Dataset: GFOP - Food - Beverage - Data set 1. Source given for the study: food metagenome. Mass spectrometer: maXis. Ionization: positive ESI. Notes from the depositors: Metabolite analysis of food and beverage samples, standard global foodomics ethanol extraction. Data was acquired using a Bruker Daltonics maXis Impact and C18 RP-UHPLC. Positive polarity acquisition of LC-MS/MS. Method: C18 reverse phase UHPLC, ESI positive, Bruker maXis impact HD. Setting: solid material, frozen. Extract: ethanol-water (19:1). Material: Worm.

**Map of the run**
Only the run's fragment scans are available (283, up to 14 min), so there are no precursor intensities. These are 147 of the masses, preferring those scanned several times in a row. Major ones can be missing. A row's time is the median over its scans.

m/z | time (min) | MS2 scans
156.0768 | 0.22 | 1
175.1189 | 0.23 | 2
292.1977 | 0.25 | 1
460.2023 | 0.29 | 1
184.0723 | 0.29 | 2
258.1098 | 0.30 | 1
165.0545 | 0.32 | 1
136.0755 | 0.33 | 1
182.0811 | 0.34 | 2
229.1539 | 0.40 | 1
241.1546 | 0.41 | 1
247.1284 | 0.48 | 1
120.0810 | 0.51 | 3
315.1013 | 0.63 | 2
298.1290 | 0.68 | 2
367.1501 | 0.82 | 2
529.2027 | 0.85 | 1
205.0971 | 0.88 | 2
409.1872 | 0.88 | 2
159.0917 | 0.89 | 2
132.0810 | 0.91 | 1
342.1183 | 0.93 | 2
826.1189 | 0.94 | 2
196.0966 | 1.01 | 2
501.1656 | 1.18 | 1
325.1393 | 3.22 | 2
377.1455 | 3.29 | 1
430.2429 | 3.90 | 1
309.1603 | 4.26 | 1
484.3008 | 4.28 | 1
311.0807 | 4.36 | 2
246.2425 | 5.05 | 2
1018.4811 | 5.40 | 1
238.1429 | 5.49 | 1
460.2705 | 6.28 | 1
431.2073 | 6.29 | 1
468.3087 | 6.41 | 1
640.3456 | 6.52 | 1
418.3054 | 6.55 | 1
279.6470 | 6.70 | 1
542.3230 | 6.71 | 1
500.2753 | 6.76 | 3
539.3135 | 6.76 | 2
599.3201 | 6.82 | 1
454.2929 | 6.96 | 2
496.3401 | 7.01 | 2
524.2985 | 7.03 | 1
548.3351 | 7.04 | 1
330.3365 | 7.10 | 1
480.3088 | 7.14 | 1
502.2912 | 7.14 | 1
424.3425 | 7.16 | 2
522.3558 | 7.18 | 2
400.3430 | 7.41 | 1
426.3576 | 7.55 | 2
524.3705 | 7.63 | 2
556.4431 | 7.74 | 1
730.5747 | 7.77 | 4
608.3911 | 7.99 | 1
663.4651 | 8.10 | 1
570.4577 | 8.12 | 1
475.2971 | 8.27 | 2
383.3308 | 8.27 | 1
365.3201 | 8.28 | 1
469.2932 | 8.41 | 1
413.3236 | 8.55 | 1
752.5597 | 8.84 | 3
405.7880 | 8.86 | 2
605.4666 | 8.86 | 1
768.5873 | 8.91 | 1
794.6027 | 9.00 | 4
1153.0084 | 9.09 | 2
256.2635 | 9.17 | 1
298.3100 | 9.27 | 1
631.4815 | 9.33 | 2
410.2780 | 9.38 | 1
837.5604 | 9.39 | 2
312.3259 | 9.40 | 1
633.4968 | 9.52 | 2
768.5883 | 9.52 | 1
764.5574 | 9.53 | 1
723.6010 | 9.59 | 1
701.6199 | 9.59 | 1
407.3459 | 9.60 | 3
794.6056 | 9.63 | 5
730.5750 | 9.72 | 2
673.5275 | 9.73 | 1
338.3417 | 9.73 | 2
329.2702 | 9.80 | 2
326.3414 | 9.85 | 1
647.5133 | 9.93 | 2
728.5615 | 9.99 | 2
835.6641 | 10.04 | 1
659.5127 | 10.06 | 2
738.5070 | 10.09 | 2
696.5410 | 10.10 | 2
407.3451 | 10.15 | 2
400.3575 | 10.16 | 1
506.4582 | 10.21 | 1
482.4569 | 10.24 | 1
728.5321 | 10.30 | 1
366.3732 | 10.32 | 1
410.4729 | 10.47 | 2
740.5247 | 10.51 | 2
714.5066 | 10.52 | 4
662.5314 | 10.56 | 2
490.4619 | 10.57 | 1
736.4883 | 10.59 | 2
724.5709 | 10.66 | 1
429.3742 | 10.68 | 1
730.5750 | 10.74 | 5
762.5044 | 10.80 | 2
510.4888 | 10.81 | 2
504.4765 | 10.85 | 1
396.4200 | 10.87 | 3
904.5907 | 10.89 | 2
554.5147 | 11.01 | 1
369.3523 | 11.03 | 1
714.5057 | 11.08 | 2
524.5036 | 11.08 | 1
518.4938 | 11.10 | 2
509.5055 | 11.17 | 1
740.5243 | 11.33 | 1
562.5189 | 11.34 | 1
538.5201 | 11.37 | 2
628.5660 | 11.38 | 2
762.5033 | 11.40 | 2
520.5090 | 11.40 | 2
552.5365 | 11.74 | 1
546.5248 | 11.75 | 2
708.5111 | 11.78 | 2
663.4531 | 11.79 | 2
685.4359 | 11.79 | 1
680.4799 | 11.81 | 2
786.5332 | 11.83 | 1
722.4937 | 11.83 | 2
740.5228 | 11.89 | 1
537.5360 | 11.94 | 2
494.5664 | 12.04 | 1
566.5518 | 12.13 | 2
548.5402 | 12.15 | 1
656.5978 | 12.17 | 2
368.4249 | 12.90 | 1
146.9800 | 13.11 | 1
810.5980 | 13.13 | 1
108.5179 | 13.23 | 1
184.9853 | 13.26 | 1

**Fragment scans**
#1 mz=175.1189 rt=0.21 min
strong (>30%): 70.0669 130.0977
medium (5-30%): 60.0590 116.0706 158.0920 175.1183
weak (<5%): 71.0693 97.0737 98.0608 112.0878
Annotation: [M+H]+ of C6H14N4O2, probably Arginine, NC(N)=NCCCC(N)C(=O)O. Some main peaks are unassigned, so the spectrum may be mixed.

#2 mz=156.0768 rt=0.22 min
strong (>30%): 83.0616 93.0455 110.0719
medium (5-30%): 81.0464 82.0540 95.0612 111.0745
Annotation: C6H9N3O2, seen as [M+H]+. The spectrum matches histidine, NC(Cc1cnc[nH]1)C(=O)O (MSI level 2).
Peak assignments:
  93.0455: C5H5N2+ loss of CH5NO2
  95.0612: C5H7N2+ loss of CH3NO2
  110.0719: C5H8N3+ histidine immonium

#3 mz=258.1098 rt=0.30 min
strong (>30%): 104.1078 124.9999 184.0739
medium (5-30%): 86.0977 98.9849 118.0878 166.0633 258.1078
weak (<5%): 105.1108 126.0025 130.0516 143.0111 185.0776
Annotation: [M+H]+, C8H20NO6P, C[N+](C)(C)CCOP(=O)([O-])OCC(O)CO, Glycero-3-phosphocholine [level 2].
Peak assignments:
  98.9849: H4O4P+
  104.1078: C5H14NO+ choline
  124.9999: C2H6O4P+
  166.0633: C5H13NO3P+ (*P(=O)([O-])OCC[N+](C)(C)C)
  184.0739: C5H15NO4P+ phosphocholine head group
  258.1078: C8H21NO6P+ precursor

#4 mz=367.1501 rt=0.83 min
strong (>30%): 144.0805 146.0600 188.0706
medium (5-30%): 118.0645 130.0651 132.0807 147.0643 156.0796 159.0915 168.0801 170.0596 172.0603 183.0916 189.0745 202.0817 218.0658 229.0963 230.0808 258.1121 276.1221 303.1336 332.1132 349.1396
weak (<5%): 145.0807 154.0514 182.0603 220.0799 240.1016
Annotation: Neutral formula C17H22N2O7 ([M+H]+); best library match 1-beta-D-Glucopyranosyl-L-tryptophan, SMILES NC(Cc1cn(C2OC(CO)C(O)C(O)C2O)c2ccccc12)C(=O)O.
Peak assignments:
  118.0645: C8H8N+
  130.0651: C9H8N+ indolylmethyl (quinolinium)
  132.0807: C9H10N+
  144.0805: C10H10N+
  146.0600: C9H8NO+
  159.0915: C10H11N2+ tryptophan immonium
  168.0801: C12H10N+
  170.0596: C11H8NO+
  172.0603: C7H10NO4+
  182.0603: C12H8NO+
  183.0916: C12H11N2+
  188.0706: C11H10NO2+
  218.0658: C8H12NO6+
  230.0808: C13H12NO3+
  240.1016: C15H14NO2+
  258.1121: C15H16NO3+
  303.1336: C16H19N2O4+ loss of CH2O2 + H2O
  332.1132: C17H18NO6+ loss of H2O + NH3

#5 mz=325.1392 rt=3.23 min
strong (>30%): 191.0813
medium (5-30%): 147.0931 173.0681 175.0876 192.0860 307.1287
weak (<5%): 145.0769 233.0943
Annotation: [M+H]+ of C15H20N2O6, probably Quinoxalinedione + 2Methyl +, Cc1cc2[nH]c(=O)c(=O)n(CC(O)C(O)C(O)CO)c2cc1C.
Ranked candidates for C15H20N2O6 [M+H]+:
  Quinoxalinedione + 2Methyl +, Cc1cc2[nH]c(=O)c(=O)n(CC(O)C(O)C(O)CO)c2cc1C (0.79)
  Cc1cc2[nH]c(=O)c(=O)[nH]c2c(CC(O)C(O)C(O)CO)c1C (0.05)
  something else (0.16)
Peak assignments:
  175.0876: C10H11N2O+
  191.0813: C10H11N2O2+ (*n1c(=O)c(=O)[nH]c2cc(C)c(C)cc21)
  307.1287: C15H19N2O5+ loss of H2O

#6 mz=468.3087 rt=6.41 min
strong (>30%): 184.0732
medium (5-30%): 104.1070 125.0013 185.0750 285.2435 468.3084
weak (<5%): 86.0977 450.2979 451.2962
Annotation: lysophosphatidylcholine; LPC 14:0; C22H46NO7P; [M+H]+.
Peak assignments:
  104.1070: C5H14NO+
  184.0732: C5H15NO4P+
  285.2435: C17H33O3+
  450.2979: C22H45NO6P+ loss of H2O
  468.3084: C22H47NO7P+ precursor

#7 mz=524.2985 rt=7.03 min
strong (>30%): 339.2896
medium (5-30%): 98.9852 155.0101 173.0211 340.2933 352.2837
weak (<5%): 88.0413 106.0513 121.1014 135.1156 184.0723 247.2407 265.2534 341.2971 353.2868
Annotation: A weak lead: LPS 18:1, C24H46NO9P, [M+H]+.
Peak assignments:
  98.9852: H4O4P+
  155.0101: C3H8O5P+
  173.0211: C3H10O6P+
  265.2534: C18H33O+
  339.2896: C21H39O3+
  352.2837: C21H38NO3+

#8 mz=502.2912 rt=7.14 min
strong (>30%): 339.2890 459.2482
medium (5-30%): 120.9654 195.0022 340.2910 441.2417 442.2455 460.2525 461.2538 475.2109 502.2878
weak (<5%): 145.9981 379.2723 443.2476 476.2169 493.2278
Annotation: Lipid LPE 18:1 (C23H46NO7P, [M+Na]+), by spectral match.
Peak assignments:
  145.9981: C2H6NNaO3P+
  195.0022: C3H9NaO6P+
  339.2890: C21H39O3+
  459.2482: C21H41NaO7P+ loss of C2H5N
  502.2878: C23H46NNaO7P+ precursor

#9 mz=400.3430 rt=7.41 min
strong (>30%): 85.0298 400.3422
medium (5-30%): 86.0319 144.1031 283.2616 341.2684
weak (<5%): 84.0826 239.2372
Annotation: Fragments are those of a acylcarnitine. Mass fits CAR 16:0, C23H45NO4, as [M+H]+.
Peak assignments:
  239.2372: C16H31O+
  341.2684: C20H37O4+ loss of C3H9N
  400.3422: C23H46NO4+ precursor

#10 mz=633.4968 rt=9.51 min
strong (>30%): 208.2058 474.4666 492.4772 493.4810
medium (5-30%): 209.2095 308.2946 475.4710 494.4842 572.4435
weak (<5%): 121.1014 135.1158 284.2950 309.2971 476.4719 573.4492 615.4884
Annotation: Likely the lipid PE-Cer 32:1;O2 (C34H69N2O6P, [M+H]+).
Peak assignments:
  208.2058: C14H26N+
  308.2946: C20H38NO+
  474.4666: C32H60NO+
  492.4772: C32H62NO2+
  572.4435: C32H63NO5P+ loss of C2H7NO

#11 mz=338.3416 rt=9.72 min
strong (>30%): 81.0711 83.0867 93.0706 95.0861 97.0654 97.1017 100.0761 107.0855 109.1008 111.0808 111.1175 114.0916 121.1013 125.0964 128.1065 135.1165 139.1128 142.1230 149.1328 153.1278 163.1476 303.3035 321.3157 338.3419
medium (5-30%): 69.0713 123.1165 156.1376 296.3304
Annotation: C22H43NO, seen as [M+H]+: FA 22:1 amide.
Peak assignments:
  93.0706: C7H9+
  95.0861: C7H11+
  97.0654: C6H9O+
  97.1017: C7H13+
  100.0761: C5H10NO+
  107.0855: C8H11+
  109.1008: C8H13+
  111.0808: C7H11O+
  111.1175: C8H15+
  114.0916: C6H12NO+
  121.1013: C9H13+
  123.1165: C9H15+
  125.0964: C8H13O+
  128.1065: C7H14NO+
  135.1165: C10H15+
  139.1128: C9H15O+
  142.1230: C8H16NO+
  149.1328: C11H17+
  153.1278: C10H17O+
  156.1376: C9H18NO+
  163.1476: C12H19+
  321.3157: C22H41O+ loss of NH3
  338.3419: C22H44NO+ precursor

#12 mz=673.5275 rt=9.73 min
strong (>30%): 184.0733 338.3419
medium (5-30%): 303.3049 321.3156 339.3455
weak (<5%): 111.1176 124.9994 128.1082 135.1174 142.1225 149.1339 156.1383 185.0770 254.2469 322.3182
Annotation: Level 3: SM 32:2;O2 | C37H73N2O6P | [M+H]+.
Peak assignments:
  184.0733: C5H15NO4P+
  303.3049: C22H39+
  321.3156: C22H41O+
  338.3419: C22H44NO+

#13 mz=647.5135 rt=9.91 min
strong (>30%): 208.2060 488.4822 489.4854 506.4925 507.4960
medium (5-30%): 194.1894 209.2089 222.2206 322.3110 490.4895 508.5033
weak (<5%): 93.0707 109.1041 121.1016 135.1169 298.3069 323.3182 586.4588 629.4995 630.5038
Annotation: A weak lead: PE-Cer 33:1;O2, C35H71N2O6P, [M+H]+.
Peak assignments:
  121.1016: C9H13+
  135.1169: C10H15+
  208.2060: C14H26N+
  322.3110: C21H40NO+
  488.4822: C33H62NO+
  506.4925: C33H64NO2+

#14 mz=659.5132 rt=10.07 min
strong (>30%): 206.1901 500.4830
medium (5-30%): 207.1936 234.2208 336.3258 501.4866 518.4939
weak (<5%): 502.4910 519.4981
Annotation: Likely the lipid PE-Cer 34:2;O2 (C36H71N2O6P, [M+H]+).
Peak assignments:
  206.1901: C14H24N+
  336.3258: C22H42NO+
  500.4830: C34H62NO+
  518.4939: C34H64NO2+

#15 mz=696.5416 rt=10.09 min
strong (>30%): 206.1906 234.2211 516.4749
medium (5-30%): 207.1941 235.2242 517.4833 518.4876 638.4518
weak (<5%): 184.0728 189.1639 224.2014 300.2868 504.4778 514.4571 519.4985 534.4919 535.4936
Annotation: A weak lead: HexCer 34:3;O2, C40H73NO8, [M+H]+.
Peak assignments:
  206.1906: C14H24N+
  234.2211: C16H28N+
  517.4833: C31H65O5+

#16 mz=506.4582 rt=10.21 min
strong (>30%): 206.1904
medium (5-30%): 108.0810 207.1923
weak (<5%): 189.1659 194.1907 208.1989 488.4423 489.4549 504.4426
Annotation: A weak lead: Cer 32:3;O2, C32H59NO3, [M+H]+.
Peak assignments:
  108.0810: C7H10N+
  206.1904: C14H24N+

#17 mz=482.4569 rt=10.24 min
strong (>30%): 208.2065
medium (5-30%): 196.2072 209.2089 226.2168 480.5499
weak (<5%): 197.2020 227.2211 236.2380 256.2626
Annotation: Likely the lipid Cer 30:1;O2 (C30H59NO3, [M+H]+).
Peak assignments:
  196.2072: C13H26N+
  208.2065: C14H26N+
  226.2168: C14H28NO+

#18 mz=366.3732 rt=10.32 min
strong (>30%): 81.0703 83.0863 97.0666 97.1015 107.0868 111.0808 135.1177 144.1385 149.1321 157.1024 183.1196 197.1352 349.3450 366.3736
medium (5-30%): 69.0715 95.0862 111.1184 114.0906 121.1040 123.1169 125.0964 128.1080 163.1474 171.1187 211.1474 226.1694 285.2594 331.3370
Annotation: A weak lead: FA 24:1 amide, C24H47NO, [M+H]+.

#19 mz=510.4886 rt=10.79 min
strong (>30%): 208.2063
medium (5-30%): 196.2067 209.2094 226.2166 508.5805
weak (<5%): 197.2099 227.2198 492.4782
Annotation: Likely the lipid Cer 32:1;O2 (C32H63NO3, [M+H]+).
Peak assignments:
  196.2067: C13H26N+
  208.2063: C14H26N+
  226.2166: C14H28NO+

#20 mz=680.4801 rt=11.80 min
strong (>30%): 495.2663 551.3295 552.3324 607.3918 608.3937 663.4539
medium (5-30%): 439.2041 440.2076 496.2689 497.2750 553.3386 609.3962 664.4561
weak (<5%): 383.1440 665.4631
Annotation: [M+NH4]+ of C42H63O4P, probably Tris(2,4-di-tert-butylphenyl)phosphate, CC(C)(C)c1ccc(OP(=O)(Oc2ccc(C(C)(C)C)cc2C(C)(C)C)Oc2ccc(C(C)(C)C)cc2C(C)(C)C)c(C(C)(C)C)c1. Class: Organic phosphoric acids and derivatives.
Ranked candidates for C42H63O4P [M+NH4]+:
  Tris(2,4-di-tert-butylphenyl)phosphate, CC(C)(C)c1ccc(OP(=O)(Oc2ccc(C(C)(C)C)cc2C(C)(C)C)Oc2ccc(C(C)(C)C)cc2C(C)(C)C)c(C(C)(C)C)c1 (0.80)
  something else (0.20)
Peak assignments:
  439.2041: C26H32O4P+
  495.2663: C30H40O4P+
  551.3295: C34H48O4P+
  607.3918: C38H56O4P+ loss of C4H11N
  663.4539: C42H64O4P+ loss of NH3

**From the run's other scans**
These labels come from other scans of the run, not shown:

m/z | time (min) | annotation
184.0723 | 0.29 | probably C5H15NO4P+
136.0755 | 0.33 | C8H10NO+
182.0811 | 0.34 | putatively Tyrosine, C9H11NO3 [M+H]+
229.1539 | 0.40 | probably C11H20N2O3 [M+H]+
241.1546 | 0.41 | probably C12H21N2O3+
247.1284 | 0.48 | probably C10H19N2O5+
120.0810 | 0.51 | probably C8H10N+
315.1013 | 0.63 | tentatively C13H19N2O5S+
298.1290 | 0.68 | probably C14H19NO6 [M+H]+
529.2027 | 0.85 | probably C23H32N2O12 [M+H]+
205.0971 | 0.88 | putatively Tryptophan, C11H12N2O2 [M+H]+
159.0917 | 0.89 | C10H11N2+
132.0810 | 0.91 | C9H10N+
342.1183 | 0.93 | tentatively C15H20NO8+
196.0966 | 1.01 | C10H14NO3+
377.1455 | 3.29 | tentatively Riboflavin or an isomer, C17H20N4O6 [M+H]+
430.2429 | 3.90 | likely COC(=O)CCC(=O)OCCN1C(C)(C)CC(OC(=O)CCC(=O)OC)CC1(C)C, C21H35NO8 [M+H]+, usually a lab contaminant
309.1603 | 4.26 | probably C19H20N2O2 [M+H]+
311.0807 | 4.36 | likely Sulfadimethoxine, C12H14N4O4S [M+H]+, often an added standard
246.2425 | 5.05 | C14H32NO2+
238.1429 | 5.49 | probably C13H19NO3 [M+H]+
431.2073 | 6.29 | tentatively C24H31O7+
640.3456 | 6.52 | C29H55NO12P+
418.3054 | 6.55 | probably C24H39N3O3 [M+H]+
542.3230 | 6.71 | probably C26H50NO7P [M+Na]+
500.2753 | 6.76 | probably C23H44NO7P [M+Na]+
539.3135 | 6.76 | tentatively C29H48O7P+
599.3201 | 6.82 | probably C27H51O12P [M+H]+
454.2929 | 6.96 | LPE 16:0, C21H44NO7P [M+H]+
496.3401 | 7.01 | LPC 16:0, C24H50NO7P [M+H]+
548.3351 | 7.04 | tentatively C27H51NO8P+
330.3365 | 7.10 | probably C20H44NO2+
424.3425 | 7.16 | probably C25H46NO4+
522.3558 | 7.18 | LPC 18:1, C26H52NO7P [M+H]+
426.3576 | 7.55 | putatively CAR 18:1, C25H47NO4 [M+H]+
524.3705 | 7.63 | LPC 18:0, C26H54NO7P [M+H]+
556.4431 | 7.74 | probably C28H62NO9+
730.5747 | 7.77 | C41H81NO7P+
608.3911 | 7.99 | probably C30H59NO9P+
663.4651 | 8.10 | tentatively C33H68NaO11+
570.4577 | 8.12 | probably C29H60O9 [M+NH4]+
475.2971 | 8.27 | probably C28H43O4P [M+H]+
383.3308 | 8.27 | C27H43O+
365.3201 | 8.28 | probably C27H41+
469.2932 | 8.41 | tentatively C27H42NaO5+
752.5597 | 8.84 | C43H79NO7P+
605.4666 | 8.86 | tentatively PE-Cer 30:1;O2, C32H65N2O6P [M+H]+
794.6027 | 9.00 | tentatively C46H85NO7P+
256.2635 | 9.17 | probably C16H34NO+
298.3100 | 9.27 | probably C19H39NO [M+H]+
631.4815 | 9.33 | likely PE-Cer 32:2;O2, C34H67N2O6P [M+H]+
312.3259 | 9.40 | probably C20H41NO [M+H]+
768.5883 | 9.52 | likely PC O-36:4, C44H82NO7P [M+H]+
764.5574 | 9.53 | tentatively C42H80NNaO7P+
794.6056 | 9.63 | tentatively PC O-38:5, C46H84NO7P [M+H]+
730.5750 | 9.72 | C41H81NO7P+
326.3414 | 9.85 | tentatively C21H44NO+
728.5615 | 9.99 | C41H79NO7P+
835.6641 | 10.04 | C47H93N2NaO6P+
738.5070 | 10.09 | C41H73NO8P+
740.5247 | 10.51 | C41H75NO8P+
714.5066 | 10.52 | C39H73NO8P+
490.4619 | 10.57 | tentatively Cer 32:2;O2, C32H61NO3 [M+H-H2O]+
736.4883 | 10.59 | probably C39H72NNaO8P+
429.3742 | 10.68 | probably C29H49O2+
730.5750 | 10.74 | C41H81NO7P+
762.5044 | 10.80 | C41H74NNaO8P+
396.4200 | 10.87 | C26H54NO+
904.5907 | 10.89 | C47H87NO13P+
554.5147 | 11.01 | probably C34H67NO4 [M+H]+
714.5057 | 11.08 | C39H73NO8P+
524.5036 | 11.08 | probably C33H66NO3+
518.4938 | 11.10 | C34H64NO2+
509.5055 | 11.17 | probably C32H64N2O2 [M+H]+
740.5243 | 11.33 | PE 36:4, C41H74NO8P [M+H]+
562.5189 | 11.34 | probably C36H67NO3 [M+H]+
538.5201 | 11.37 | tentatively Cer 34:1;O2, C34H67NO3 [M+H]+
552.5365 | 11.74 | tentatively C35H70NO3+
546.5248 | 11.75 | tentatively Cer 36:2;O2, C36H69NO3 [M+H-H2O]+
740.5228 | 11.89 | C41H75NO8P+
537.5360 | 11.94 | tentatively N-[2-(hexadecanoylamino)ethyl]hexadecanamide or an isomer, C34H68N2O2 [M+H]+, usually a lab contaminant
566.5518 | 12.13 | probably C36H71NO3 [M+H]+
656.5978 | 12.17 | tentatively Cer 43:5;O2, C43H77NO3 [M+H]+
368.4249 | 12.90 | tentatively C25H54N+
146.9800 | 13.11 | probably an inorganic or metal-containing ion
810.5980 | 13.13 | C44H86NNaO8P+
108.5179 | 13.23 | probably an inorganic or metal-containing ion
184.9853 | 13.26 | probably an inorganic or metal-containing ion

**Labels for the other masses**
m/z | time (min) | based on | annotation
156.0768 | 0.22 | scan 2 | putatively histidine, C6H9N3O2 [M+H]+
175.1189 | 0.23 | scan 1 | likely Arginine, C6H14N4O2 [M+H]+ (the spectrum may be mixed)
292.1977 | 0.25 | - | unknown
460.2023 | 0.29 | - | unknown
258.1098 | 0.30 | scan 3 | putatively Glycero-3-phosphocholine, C8H20NO6P [M+H]+
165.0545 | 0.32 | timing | probably [M+H-NH3]+ of the molecule that gives 182.0811 (putatively Tyrosine)
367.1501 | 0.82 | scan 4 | putatively 1-beta-D-Glucopyranosyl-L-tryptophan, C17H22N2O7 [M+H]+
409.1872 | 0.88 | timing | probably [2M+H]+ of the molecule that gives 205.0971 (putatively Tryptophan)
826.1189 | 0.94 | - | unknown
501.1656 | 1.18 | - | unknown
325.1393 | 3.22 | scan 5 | likely Quinoxalinedione + 2Methyl +, C15H20N2O6 [M+H]+
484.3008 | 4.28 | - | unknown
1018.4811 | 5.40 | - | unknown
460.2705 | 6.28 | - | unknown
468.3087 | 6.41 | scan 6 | LPC 14:0, C22H46NO7P [M+H]+
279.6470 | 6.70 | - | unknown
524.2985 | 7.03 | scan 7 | tentatively LPS 18:1, C24H46NO9P [M+H]+
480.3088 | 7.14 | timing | probably [M+H]+ of the molecule that gives 502.2912 (putatively LPE 18:1)
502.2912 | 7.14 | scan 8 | putatively LPE 18:1, C23H46NO7P [M+Na]+
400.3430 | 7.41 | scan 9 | CAR 16:0, C23H45NO4 [M+H]+
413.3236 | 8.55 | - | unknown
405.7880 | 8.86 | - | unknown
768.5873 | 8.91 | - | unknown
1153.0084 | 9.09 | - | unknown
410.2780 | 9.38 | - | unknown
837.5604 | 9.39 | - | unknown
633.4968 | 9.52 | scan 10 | likely PE-Cer 32:1;O2, C34H69N2O6P [M+H]+
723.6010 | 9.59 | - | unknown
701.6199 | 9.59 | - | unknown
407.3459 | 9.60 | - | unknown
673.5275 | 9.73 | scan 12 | SM 32:2;O2, C37H73N2O6P [M+H]+
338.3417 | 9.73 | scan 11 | putatively FA 22:1 amide, C22H43NO [M+H]+, usually a lab contaminant
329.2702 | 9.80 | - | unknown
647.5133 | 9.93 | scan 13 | tentatively PE-Cer 33:1;O2, C35H71N2O6P [M+H]+
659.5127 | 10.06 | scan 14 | likely PE-Cer 34:2;O2, C36H71N2O6P [M+H]+
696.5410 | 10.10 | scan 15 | tentatively HexCer 34:3;O2, C40H73NO8 [M+H]+
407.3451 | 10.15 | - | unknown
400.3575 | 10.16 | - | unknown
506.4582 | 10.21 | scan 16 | tentatively Cer 32:3;O2, C32H59NO3 [M+H]+
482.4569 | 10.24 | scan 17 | likely Cer 30:1;O2, C30H59NO3 [M+H]+
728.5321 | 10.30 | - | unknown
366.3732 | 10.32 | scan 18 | tentatively FA 24:1 amide, C24H47NO [M+H]+, usually a lab contaminant
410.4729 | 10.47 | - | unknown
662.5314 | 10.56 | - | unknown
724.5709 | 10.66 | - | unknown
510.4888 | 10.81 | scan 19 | likely Cer 32:1;O2, C32H63NO3 [M+H]+
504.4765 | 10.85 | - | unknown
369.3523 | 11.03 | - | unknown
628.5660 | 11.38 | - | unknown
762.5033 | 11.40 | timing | probably [M+Na]+ of the molecule that gives 740.5243 (PE 36:4)
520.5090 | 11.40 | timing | probably [M+H-H2O]+ of the molecule that gives 538.5201 (tentatively Cer 34:1;O2)
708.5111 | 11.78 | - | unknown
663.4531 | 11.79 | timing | probably [M+H]+ of the molecule that gives 680.4799 (likely Tris(2,4-di-tert-butylphenyl)phosphate), usually a lab contaminant
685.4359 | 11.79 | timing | probably [M+Na]+ of the molecule that gives 680.4799 (likely Tris(2,4-di-tert-butylphenyl)phosphate), usually a lab contaminant
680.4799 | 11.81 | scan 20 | likely Tris(2,4-di-tert-butylphenyl)phosphate, C42H63O4P [M+NH4]+, usually a lab contaminant
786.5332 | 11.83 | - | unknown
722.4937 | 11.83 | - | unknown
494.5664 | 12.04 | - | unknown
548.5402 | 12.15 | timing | probably [M+H-H2O]+ of the molecule that gives 566.5518 (C36H71NO3)

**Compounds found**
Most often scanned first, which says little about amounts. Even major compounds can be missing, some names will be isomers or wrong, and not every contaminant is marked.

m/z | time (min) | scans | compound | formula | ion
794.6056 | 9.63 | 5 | tentatively PC O-38:5 | C46H84NO7P | [M+H]+
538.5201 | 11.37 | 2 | tentatively Cer 34:1;O2 | C34H67NO3 | [M+H]+
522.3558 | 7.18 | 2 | LPC 18:1 | C26H52NO7P | [M+H]+
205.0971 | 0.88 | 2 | putatively Tryptophan | C11H12N2O2 | [M+H]+
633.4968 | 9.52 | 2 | likely PE-Cer 32:1;O2 | C34H69N2O6P | [M+H]+
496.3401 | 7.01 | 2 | LPC 16:0 | C24H50NO7P | [M+H]+
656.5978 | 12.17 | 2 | tentatively Cer 43:5;O2 | C43H77NO3 | [M+H]+
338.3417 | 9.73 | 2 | putatively FA 22:1 amide, usually a lab contaminant | C22H43NO | [M+H]+
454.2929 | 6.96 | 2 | LPE 16:0 | C21H44NO7P | [M+H]+
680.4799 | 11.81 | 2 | likely Tris(2,4-di-tert-butylphenyl)phosphate, usually a lab contaminant | C42H63O4P | [M+NH4]+
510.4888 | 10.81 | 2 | likely Cer 32:1;O2 | C32H63NO3 | [M+H]+
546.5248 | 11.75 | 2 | tentatively Cer 36:2;O2 | C36H69NO3 | [M+H-H2O]+
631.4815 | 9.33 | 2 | likely PE-Cer 32:2;O2 | C34H67N2O6P | [M+H]+
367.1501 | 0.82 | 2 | putatively 1-beta-D-Glucopyranosyl-L-tryptophan | C17H22N2O7 | [M+H]+
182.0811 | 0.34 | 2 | putatively Tyrosine | C9H11NO3 | [M+H]+
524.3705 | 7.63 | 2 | LPC 18:0 | C26H54NO7P | [M+H]+
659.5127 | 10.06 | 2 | likely PE-Cer 34:2;O2 | C36H71N2O6P | [M+H]+
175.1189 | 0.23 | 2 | likely Arginine (the spectrum may be mixed) | C6H14N4O2 | [M+H]+
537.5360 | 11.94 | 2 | tentatively N-[2-(hexadecanoylamino)ethyl]hexadecanamide or an isomer, usually a lab contaminant | C34H68N2O2 | [M+H]+
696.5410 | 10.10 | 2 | tentatively HexCer 34:3;O2 | C40H73NO8 | [M+H]+
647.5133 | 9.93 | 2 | tentatively PE-Cer 33:1;O2 | C35H71N2O6P | [M+H]+
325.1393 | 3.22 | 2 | likely Quinoxalinedione + 2Methyl + | C15H20N2O6 | [M+H]+
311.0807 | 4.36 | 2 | likely Sulfadimethoxine, often an added standard | C12H14N4O4S | [M+H]+
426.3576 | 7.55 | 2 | putatively CAR 18:1 | C25H47NO4 | [M+H]+
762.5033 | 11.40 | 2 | PE 36:4 | C41H74NO8P | probably [M+Na]+
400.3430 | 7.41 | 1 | CAR 16:0 | C23H45NO4 | [M+H]+
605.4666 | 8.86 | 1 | tentatively PE-Cer 30:1;O2 | C32H65N2O6P | [M+H]+
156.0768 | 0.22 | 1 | putatively histidine | C6H9N3O2 | [M+H]+
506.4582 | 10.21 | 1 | tentatively Cer 32:3;O2 | C32H59NO3 | [M+H]+
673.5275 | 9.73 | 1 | SM 32:2;O2 | C37H73N2O6P | [M+H]+
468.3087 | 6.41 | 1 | LPC 14:0 | C22H46NO7P | [M+H]+
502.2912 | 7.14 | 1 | putatively LPE 18:1 | C23H46NO7P | [M+Na]+
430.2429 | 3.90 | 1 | likely COC(=O)CCC(=O)OCCN1C(C)(C)CC(OC(=O)CCC(=O)OC)CC1(C)C, usually a lab contaminant | C21H35NO8 | [M+H]+
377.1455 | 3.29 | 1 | tentatively Riboflavin or an isomer | C17H20N4O6 | [M+H]+
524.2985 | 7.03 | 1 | tentatively LPS 18:1 | C24H46NO9P | [M+H]+
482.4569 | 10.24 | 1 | likely Cer 30:1;O2 | C30H59NO3 | [M+H]+
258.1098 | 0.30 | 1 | putatively Glycero-3-phosphocholine | C8H20NO6P | [M+H]+
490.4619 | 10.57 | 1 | tentatively Cer 32:2;O2 | C32H61NO3 | [M+H-H2O]+
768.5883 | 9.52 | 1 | likely PC O-36:4 | C44H82NO7P | [M+H]+
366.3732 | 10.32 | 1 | tentatively FA 24:1 amide, usually a lab contaminant | C24H47NO | [M+H]+